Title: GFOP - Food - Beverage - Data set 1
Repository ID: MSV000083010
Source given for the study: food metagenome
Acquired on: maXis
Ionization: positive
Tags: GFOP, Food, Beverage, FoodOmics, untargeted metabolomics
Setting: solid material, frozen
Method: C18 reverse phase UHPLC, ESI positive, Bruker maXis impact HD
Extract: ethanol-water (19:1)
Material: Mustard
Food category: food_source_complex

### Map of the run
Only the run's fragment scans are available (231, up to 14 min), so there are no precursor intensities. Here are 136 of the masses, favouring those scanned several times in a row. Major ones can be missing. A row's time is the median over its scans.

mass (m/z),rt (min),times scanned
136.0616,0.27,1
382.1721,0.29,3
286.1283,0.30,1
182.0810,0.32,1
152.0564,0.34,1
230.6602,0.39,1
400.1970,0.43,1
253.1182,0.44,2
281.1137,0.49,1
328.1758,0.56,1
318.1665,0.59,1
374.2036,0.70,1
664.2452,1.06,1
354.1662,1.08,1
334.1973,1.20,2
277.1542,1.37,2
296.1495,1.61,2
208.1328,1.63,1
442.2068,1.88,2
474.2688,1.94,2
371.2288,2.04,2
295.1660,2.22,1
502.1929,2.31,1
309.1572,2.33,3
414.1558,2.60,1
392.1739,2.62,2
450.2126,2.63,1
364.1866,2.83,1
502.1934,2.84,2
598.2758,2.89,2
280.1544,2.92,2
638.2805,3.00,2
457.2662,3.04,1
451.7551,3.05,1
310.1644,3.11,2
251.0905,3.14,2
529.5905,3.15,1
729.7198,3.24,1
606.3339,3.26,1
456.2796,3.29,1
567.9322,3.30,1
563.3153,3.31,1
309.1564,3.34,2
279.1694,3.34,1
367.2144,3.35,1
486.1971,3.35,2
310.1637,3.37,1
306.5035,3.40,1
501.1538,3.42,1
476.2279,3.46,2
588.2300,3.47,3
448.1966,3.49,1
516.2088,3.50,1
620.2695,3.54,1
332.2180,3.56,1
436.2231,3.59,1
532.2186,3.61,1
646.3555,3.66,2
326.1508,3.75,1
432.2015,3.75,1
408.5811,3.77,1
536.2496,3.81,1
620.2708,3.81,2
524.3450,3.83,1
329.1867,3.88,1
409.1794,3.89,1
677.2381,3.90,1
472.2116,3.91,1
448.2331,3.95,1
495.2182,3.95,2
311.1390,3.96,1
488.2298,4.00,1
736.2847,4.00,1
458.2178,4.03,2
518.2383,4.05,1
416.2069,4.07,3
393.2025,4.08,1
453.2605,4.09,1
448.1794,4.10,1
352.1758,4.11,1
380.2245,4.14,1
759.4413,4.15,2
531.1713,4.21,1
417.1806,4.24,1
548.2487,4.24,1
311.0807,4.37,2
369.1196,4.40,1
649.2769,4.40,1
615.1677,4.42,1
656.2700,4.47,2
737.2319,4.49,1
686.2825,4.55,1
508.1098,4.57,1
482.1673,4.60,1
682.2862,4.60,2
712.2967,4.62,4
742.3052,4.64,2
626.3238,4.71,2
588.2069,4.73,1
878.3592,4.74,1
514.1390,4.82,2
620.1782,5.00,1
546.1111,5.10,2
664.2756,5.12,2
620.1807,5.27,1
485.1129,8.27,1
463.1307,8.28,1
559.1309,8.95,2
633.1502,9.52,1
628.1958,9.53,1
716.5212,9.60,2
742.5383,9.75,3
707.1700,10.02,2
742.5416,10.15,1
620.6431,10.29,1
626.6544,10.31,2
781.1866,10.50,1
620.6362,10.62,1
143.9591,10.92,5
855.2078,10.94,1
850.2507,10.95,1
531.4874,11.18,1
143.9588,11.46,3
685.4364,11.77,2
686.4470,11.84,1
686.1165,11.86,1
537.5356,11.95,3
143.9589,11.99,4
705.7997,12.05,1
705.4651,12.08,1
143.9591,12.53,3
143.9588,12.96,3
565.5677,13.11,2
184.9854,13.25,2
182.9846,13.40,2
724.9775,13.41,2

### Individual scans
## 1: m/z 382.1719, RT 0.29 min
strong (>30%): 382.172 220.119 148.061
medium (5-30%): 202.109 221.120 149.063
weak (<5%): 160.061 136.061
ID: [M+H]+ of C16H23N5O6; probably Zeatin-o-glucoside, CC(=CCNc1ncnc2nc[nH]c12)COC1OC(CO)C(O)C(O)C1O or a near isomer.
Assigned peaks:
202.109 C10H12N5+ (C6H12O6 lost)
382.172 precursor

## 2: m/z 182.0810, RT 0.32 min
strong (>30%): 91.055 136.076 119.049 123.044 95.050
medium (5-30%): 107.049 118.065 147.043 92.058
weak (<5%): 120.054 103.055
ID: Neutral formula C9H11NO3 ([M+H]+); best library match Tyrosine, SMILES NC(Cc1ccc(O)cc1)C(=O)O.
Assigned peaks:
91.055 C7H7+ benzyl/tropylium
95.050 C6H7O+ (*c1ccc(O)cc1)
103.055 C8H7+ (CH5NO3 lost)
107.049 C7H7O+ hydroxybenzyl
118.065 C8H8N+ (CH2O2 + H2O lost)
119.049 C8H7O+ (CH5NO2 lost)
123.044 C7H7O2+ (C2H5NO lost)
136.076 C8H10NO+ tyrosine immonium
147.043 C9H7O2+ (H2O + NH3 lost)

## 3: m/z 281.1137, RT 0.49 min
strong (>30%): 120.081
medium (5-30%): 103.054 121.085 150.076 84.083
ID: [M+H]+ of C13H16N2O5; a weak lead is H-phe-asp-oh, NC(Cc1ccccc1)C(=O)NC(CC(=O)O)C(=O)O or something close to it. Class: Carboxylic acids and derivatives.
Assigned peaks:
103.054 C8H7+ (C5H10N2O5 lost)
120.081 C8H10N+ (C5H7NO5 lost)
150.076 C5H12NO4+ (C8H5NO lost)

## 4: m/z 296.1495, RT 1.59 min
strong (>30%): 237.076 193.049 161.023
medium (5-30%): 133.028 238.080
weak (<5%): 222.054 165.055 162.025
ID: [M]+ of C15H22NO5; best candidate, uncertain: COc1cc(C=CC(=O)OCC[N+](C)(C)C)cc(O)c1O.
Assigned peaks:
133.028 C8H5O2+ (C7H17NO3 lost)
161.023 C9H5O3+
165.055 C9H9O3+ (C6H13NO2 lost)
193.049 C10H9O4+ (C5H13NO lost)
237.076 C12H13O5+ (C3H9N lost)
Chance of each structure for C15H22NO5 [M]+:
68% COc1cc(C=CC(=O)OCC[N+](C)(C)C)cc(O)c1O
32% none of these

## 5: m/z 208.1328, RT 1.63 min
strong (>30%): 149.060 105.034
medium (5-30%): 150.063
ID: [M]+ of C12H18NO2; best candidate, uncertain: Benzoylcholine, C[N+](C)(C)CCOC(=O)c1ccccc1. Class: Benzene and substituted derivatives.
Assigned peaks:
105.034 C7H5O+ (C5H13NO lost)
149.060 C9H9O2+ (C3H9N lost)
Chance of each structure for C12H18NO2 [M]+:
67% Benzoylcholine, C[N+](C)(C)CCOC(=O)c1ccccc1
33% none of these

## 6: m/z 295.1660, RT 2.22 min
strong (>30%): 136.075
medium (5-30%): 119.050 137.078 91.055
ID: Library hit: H-Tyr-Leu-OH; C15H22N2O4; [M+H]+; CC(C)CC(NC(=O)C(N)Cc1ccc(O)cc1)C(=O)O. Ambiguous: H-Tyr-Ile-OH (CCC(C)C(NC(=O)C(N)Cc1ccc(O)cc1)C(=O)O) fits too.
Assigned peaks:
91.055 C7H7+
136.075 C8H10NO+ (C7H13NO3 lost)

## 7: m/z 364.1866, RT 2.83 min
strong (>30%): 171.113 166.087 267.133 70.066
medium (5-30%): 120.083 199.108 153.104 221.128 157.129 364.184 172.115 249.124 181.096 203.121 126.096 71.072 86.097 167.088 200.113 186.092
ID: [M+H]+ of C18H25N3O5; a weak lead is Pro-Thr-Phe, CC(O)C(NC(=O)C1CCCN1)C(=O)NC(Cc1ccccc1)C(=O)O or something close to it.
Assigned peaks:
86.097 C5H12N+
166.087 C9H12NO2+ (C9H14N2O3 lost)
171.113 C8H15N2O2+ (C10H11NO3 lost)
186.092 C12H12NO+ (C6H14N2O4 lost)
199.108 C9H15N2O3+ (C9H11NO2 lost)
221.128 C12H17N2O2+ (C6H9NO3 lost)
249.124 C13H17N2O3+ (C5H9NO2 lost)
267.133 C13H19N2O4+ (C5H7NO lost)
364.184 precursor
Chance of each structure for C18H25N3O5 [M+H]+:
36% Pro-Thr-Phe, CC(O)C(NC(=O)C1CCCN1)C(=O)NC(Cc1ccccc1)C(=O)O
64% none of these

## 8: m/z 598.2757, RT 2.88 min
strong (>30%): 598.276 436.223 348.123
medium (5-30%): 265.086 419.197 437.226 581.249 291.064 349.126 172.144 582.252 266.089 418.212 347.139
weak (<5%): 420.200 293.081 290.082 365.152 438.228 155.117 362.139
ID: C31H40N3O9+; most likely C31H39N3O9 as [M+H]+. No structure assigned. Class: Organooxygen compounds.
Assigned peaks:
155.117 C8H15N2O+
172.144 C8H18N3O+
265.086 C17H13O3+
290.082 C18H12NO3+
291.064 C18H11O4+
293.081 C18H13O4+
347.139 C21H19N2O3+
348.123 C21H18NO4+
362.139 C22H20NO4+
365.152 C21H21N2O4+
418.212 C25H28N3O3+ (C6H12O6 lost)
419.197 C25H27N2O4+ (C6H13NO5 lost)
436.223 C25H30N3O4+ (C6H10O5 lost)
581.249 C31H37N2O9+ (NH3 lost)
598.276 precursor
Chance of each structure for C31H39N3O9 [M+H]+:
46% O=C1C=Cc2ccc(OC3OC(CO)C(O)C(O)C3O)c(c2)Oc2ccc(cc2)C=CC(=O)NCCCNCCCCN1
6% O=C1C=Cc2ccc(cc2)Oc2cc(ccc2OC2OC(CO)C(O)C(O)C2O)C=CC(=O)NCCCNCCCCN1 (in silico)
48% none of these

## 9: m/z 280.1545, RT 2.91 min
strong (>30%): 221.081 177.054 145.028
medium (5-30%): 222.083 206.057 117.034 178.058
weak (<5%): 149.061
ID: [M]+ of C15H22NO4, probably Feruloylcholine, COc1cc(C=CC(=O)OCC[N+](C)(C)C)ccc1O.
Assigned peaks:
117.034 C8H5O+ (C7H17NO3 lost)
145.028 C9H5O2+
149.061 C9H9O2+ (*C=Cc1ccc(O)c(OC)c1)
177.054 C10H9O3+ feruloyl acylium
206.057 C11H10O4+•
221.081 C12H13O4+ (*CCOC(=O)C=Cc1ccc(O)c(OC)c1)
Chance of each structure for C15H22NO4 [M]+:
77% Feruloylcholine, COc1cc(C=CC(=O)OCC[N+](C)(C)C)ccc1O
5% COc1ccc(C=CC(=O)OCC[N+](C)(C)C)cc1O
18% none of these

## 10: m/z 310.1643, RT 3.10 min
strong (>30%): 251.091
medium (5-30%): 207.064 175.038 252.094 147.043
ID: Sinapine, C16H24NO5, [M]+, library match (level 2). SMILES COc1cc(C=CC(=O)OCC[N+](C)(C)C)cc(OC)c1O. Belongs to Phenylpropanoids and polyketides / Cinnamic acids and derivatives.
Assigned peaks:
147.043 C9H7O2+ coumaroyl acylium
207.064 C11H11O4+ (*C(=O)C=Cc1cc(OC)c(O)c(OC)c1)
251.091 C13H15O5+ (*CCOC(=O)C=Cc1cc(OC)c(O)c(OC)c1)

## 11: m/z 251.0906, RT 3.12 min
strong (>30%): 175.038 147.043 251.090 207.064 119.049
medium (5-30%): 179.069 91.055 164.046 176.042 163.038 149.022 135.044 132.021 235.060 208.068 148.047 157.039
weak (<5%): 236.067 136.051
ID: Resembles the [M+H]+ spectrum of Sinapic acid (COc1cc(C=CC(=O)O)cc(OC)c1O, m/z 225.0757); the precursor differs by +C2H2. Formula C13H14O5, [M+H]+. Likely change: C2H2 more (two carbons and a double bond). Treat the relationship as a lead only.
Assigned peaks:
119.049 C8H7O+ (C5H8O4 lost)
135.044 C8H7O2+ (C5H8O3 lost)
147.043 C9H7O2+ (C4H8O3 lost)
163.038 C9H7O3+ (C4H8O2 lost)
164.046 C9H8O3+•
175.038 C10H7O3+ (C3H8O2 lost)
179.069 C10H11O3+ (C3H4O2 lost)
207.064 C11H11O4+ (C2H4O lost)
251.090 precursor

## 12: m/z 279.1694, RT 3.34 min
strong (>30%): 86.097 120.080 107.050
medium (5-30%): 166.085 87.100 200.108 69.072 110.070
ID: [M+H]+ of C15H22N2O3; probably H-Ile-Phe, CCC(C)C(N)C(=O)NC(Cc1ccccc1)C(=O)O or a near isomer.
Assigned peaks:
86.097 C5H12N+ (C10H11NO3 lost)
107.050 C7H7O+ (C8H16N2O2 lost)
120.080 C8H10N+ (C7H13NO3 lost)
200.108 C13H14NO+
Chance of each structure for C15H22N2O3 [M+H]+:
34% H-Ile-Phe, CCC(C)C(N)C(=O)NC(Cc1ccccc1)C(=O)O
22% H-Leu-Phe-OH, CC(C)CC(N)C(=O)NC(Cc1ccccc1)C(=O)O
44% none of these

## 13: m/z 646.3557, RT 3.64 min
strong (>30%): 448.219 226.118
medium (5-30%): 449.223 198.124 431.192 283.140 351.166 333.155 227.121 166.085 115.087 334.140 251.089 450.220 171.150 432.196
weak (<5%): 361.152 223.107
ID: [M+H]+ of C31H47N7O8; probably CC(C)C(N)C(=O)NC(C(=O)N1CCCC1C(=O)NC(CCC(N)=O)C(=O)NCC(=O)NC(Cc1ccccc1)C(=O)O)C(C)C or a near isomer. Class: Polypeptides.
Assigned peaks:
115.087 C5H11N2O+
166.085 C9H12NO2+
171.150 C9H19N2O+
198.124 C9H16N3O2+
223.107 C11H15N2O3+
226.118 C10H16N3O3+
351.166 C16H23N4O5+
431.192 C21H27N4O6+
448.219 C21H30N5O6+ (C10H18N2O2 lost)

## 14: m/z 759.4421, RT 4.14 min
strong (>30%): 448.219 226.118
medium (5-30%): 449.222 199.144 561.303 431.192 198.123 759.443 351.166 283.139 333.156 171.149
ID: C37H59N8O9+; most likely C37H58N8O9 as [M+H]+. No structure assigned.
Assigned peaks:
171.149 C9H19N2O+
198.123 C9H16N3O2+
199.144 C10H19N2O2+
226.118 C10H16N3O3+
431.192 C21H27N4O6+
448.219 C21H30N5O6+
759.443 precursor

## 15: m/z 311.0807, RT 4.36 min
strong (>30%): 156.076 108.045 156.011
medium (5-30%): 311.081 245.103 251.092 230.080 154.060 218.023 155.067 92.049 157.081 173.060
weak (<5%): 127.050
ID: [M+H]+ of C12H14N4O4S, probably Sulfadimethoxine, COc1cc(NS(=O)(=O)c2ccc(N)cc2)nc(OC)n1. Class: Benzene and substituted derivatives.
Assigned peaks:
92.049 C6H6N+ (*c1ccc(N)cc1)
108.045 C6H6NO+
127.050 C5H7N2O2+ (C7H8N2O2S lost)
154.060 C6H8N3O2+ (*Nc1cc(OC)nc(OC)n1)
156.011 C6H6NO2S+ (*S(=O)(=O)c1ccc(N)cc1)
156.076 C6H10N3O2+ (*Nc1cc(OC)nc(OC)n1)
218.023 C6H8N3O4S+ (*S(=O)(=O)Nc1cc(OC)nc(OC)n1)
245.103 C12H13N4O2+ (H2O2S lost)
311.081 precursor
Chance of each structure for C12H14N4O4S [M+H]+:
79% Sulfadimethoxine, COc1cc(NS(=O)(=O)c2ccc(N)cc2)nc(OC)n1
9% sulphamoprine, COc1cc(OC)nc(NS(=O)(=O)c2ccc(N)cc2)n1
5% Sulfadoxine, COc1ncnc(NS(=O)(=O)c2ccc(N)cc2)c1OC
7% none of these

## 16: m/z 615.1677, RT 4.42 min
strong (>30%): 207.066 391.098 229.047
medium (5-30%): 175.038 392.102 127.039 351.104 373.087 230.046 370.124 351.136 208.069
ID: [M+Na]+ of C28H32O14; a weak lead is Disinapoyl Hexoside, COc1cc(C=CC(=O)OC2OC(CO)C(O)C(O)C2OC(=O)C=Cc2cc(OC)c(O)c(OC)c2)cc(OC)c1O or something close to it. Class: Cinnamic acids and derivatives.
Assigned peaks:
127.039 C6H7O3+
175.038 C10H7O3+
207.066 C11H11O4+
229.047 C11H10NaO4+
351.104 C15H20NaO8+
391.098 C17H20NaO9+

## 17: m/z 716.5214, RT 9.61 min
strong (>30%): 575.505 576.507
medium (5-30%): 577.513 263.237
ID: phosphatidylethanolamine; PE 34:2; C39H74NO8P; [M+H]+. Only the total of carbons and double bonds is known.
Assigned peaks:
263.237 C18H31O+
575.505 C37H67O4+ (C2H8NO4P lost)

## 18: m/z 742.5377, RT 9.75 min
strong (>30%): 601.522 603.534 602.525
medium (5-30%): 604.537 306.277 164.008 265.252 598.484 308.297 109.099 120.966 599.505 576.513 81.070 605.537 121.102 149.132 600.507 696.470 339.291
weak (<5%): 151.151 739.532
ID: Fragments are those of a phosphatidylethanolamine. Mass fits PE 36:3, C41H76NO8P, as [M+H]+.
Assigned peaks:
81.070 C6H9+
121.102 C9H13+
149.132 C11H17+
265.252 C18H33O+
306.277 C20H36NO+
599.505 C39H67O4+
601.522 C39H69O4+ (C2H8NO4P lost)
603.534 C39H71O4+ (C2H6NO4P lost)

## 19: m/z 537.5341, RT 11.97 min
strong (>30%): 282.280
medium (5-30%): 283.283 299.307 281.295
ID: [M+H]+ of C34H68N2O2; a weak lead is N-[2-(hexadecanoylamino)ethyl]hexadecanamide, CCCCCCCCCCCCCCCC(=O)NCCNC(=O)CCCCCCCCCCCCCCC or something close to it. Class: Fatty Acyls.
Assigned peaks:
281.295 C18H37N2+
282.280 C18H36NO+
299.307 C18H39N2O+

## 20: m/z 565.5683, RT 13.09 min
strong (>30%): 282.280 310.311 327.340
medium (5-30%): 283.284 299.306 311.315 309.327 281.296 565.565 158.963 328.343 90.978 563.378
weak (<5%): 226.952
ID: [M+H]+ of C36H72N2O2; a weak lead is N-[2-(hexadecanoylamino)ethyl]octadecanamide, CCCCCCCCCCCCCCCCCC(=O)NCCNC(=O)CCCCCCCCCCCCCCC or something close to it. Class: Fatty Acyls.
Assigned peaks:
281.296 C18H37N2+
282.280 C18H36NO+
299.306 C18H39N2O+
309.327 C20H41N2+
310.311 C20H40NO+
565.565 precursor

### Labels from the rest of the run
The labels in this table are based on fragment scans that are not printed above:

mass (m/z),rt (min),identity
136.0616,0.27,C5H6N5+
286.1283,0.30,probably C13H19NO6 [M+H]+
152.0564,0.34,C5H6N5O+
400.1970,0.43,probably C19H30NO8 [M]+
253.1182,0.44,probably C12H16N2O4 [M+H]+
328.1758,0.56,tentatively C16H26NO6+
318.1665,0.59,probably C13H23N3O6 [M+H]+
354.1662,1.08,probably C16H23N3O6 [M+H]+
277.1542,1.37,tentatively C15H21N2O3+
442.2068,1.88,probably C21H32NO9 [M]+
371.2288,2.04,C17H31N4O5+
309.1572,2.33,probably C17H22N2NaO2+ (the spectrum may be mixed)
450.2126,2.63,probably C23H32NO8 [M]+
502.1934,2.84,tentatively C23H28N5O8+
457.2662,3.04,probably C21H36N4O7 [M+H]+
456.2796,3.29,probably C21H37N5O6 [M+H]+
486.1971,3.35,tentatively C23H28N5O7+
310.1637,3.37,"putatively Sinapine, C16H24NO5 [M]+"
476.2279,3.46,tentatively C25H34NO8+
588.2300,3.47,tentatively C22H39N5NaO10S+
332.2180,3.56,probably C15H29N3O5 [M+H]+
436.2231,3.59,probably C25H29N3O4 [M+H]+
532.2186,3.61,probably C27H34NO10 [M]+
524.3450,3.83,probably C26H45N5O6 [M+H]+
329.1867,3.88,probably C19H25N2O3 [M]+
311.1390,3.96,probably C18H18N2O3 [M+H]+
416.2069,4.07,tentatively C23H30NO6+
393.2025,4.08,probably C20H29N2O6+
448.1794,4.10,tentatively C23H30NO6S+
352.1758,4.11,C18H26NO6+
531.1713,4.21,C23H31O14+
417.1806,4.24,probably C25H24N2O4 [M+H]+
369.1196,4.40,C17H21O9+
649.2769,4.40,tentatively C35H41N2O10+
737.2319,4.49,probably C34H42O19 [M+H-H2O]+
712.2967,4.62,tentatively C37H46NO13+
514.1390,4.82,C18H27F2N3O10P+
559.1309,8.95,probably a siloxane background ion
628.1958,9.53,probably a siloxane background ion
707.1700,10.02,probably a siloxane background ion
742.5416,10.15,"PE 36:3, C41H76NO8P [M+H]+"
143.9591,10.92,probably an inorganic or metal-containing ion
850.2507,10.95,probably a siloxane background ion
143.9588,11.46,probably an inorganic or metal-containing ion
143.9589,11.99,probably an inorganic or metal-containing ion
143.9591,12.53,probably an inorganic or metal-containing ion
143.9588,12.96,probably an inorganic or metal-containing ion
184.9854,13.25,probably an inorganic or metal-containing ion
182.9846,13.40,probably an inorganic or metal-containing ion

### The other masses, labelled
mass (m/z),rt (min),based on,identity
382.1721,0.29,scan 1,"likely Zeatin-o-glucoside or an isomer, C16H23N5O6 [M+H]+"
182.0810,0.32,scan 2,"putatively Tyrosine, C9H11NO3 [M+H]+"
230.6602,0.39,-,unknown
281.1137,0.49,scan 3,"tentatively H-phe-asp-oh or an isomer, C13H16N2O5 [M+H]+"
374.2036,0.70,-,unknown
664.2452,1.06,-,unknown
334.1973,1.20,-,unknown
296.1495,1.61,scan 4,"tentatively COc1cc(C=CC(=O)OCC[N+](C)(C)C)cc(O)c1O, C15H22NO5 [M]+"
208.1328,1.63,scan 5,"tentatively Benzoylcholine, C12H18NO2 [M]+"
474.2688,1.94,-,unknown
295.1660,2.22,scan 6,"putatively H-Tyr-Leu-OH or an isomer, C15H22N2O4 [M+H]+"
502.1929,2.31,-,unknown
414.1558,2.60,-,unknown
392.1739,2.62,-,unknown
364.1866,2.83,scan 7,"tentatively Pro-Thr-Phe or an isomer, C18H25N3O5 [M+H]+"
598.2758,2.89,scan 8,probably C31H39N3O9 [M+H]+
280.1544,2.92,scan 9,"likely Feruloylcholine, C15H22NO4 [M]+"
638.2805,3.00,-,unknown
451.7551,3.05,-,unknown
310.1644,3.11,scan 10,"putatively Sinapine, C16H24NO5 [M]+"
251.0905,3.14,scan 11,probably C13H14O5 [M+H]+
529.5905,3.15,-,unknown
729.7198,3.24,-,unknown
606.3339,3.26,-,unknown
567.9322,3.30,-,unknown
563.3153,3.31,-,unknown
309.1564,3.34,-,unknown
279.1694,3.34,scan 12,"likely H-Ile-Phe or an isomer, C15H22N2O3 [M+H]+"
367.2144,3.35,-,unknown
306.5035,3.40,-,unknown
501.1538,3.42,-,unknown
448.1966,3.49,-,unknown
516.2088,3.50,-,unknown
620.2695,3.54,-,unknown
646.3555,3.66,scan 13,"likely CC(C)C(N)C(=O)NC(C(=O)N1CCCC1C(=O)NC(CCC(N)=O)C(=O)NCC(=O)NC(Cc1ccccc1)C(=O)O)C(C)C or an isomer, C31H47N7O8 [M+H]+"
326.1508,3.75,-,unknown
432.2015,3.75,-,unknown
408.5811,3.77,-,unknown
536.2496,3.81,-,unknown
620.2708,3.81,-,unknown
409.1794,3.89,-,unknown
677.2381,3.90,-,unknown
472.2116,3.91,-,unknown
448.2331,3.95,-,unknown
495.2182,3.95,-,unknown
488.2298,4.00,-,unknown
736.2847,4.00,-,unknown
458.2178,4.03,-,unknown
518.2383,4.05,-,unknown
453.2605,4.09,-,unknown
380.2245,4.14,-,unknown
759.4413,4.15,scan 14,probably C37H58N8O9 [M+H]+
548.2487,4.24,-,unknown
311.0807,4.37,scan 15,"likely Sulfadimethoxine, C12H14N4O4S [M+H]+, often an added standard"
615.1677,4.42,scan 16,"tentatively Disinapoyl Hexoside or an isomer, C28H32O14 [M+Na]+"
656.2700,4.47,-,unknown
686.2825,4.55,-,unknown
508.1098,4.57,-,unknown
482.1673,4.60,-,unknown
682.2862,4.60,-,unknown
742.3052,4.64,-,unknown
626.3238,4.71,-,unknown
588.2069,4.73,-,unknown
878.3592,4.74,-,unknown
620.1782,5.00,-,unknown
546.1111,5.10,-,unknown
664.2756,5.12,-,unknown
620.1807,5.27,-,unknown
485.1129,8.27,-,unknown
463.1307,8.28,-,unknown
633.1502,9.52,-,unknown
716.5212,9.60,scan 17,"PE 34:2, C39H74NO8P [M+H]+"
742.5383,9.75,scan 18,"PE 36:3, C41H76NO8P [M+H]+"
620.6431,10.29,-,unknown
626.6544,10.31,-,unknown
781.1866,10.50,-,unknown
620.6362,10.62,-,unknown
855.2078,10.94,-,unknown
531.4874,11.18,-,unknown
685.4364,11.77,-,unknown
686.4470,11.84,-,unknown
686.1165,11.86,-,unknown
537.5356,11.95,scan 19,"tentatively N-[2-(hexadecanoylamino)ethyl]hexadecanamide or an isomer, C34H68N2O2 [M+H]+, usually a lab contaminant"
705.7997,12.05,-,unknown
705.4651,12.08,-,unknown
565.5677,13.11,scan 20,"tentatively N-[2-(hexadecanoylamino)ethyl]octadecanamide or an isomer, C36H72N2O2 [M+H]+, usually a lab contaminant"
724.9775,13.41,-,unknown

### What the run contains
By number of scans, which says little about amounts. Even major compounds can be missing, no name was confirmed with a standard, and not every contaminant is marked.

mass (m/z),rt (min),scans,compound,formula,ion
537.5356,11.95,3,"tentatively N-[2-(hexadecanoylamino)ethyl]hexadecanamide or an isomer, usually a lab contaminant",C34H68N2O2,[M+H]+
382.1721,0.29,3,likely Zeatin-o-glucoside or an isomer,C16H23N5O6,[M+H]+
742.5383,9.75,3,PE 36:3,C41H76NO8P,[M+H]+
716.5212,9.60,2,PE 34:2,C39H74NO8P,[M+H]+
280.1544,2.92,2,likely Feruloylcholine,C15H22NO4,[M]+
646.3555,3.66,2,likely CC(C)C(N)C(=O)NC(C(=O)N1CCCC1C(=O)NC(CCC(N)=O)C(=O)NCC(=O)NC(Cc1ccccc1)C(=O)O)C(C)C or an isomer,C31H47N7O8,[M+H]+
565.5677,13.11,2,"tentatively N-[2-(hexadecanoylamino)ethyl]octadecanamide or an isomer, usually a lab contaminant",C36H72N2O2,[M+H]+
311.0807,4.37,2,"likely Sulfadimethoxine, often an added standard",C12H14N4O4S,[M+H]+
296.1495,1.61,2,tentatively COc1cc(C=CC(=O)OCC[N+](C)(C)C)cc(O)c1O,C15H22NO5,[M]+
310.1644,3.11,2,putatively Sinapine,C16H24NO5,[M]+
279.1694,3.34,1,likely H-Ile-Phe or an isomer,C15H22N2O3,[M+H]+
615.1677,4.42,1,tentatively Disinapoyl Hexoside or an isomer,C28H32O14,[M+Na]+
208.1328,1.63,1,tentatively Benzoylcholine,C12H18NO2,[M]+
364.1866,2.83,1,tentatively Pro-Thr-Phe or an isomer,C18H25N3O5,[M+H]+
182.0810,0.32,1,putatively Tyrosine,C9H11NO3,[M+H]+
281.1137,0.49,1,tentatively H-phe-asp-oh or an isomer,C13H16N2O5,[M+H]+
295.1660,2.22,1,putatively H-Tyr-Leu-OH or an isomer,C15H22N2O4,[M+H]+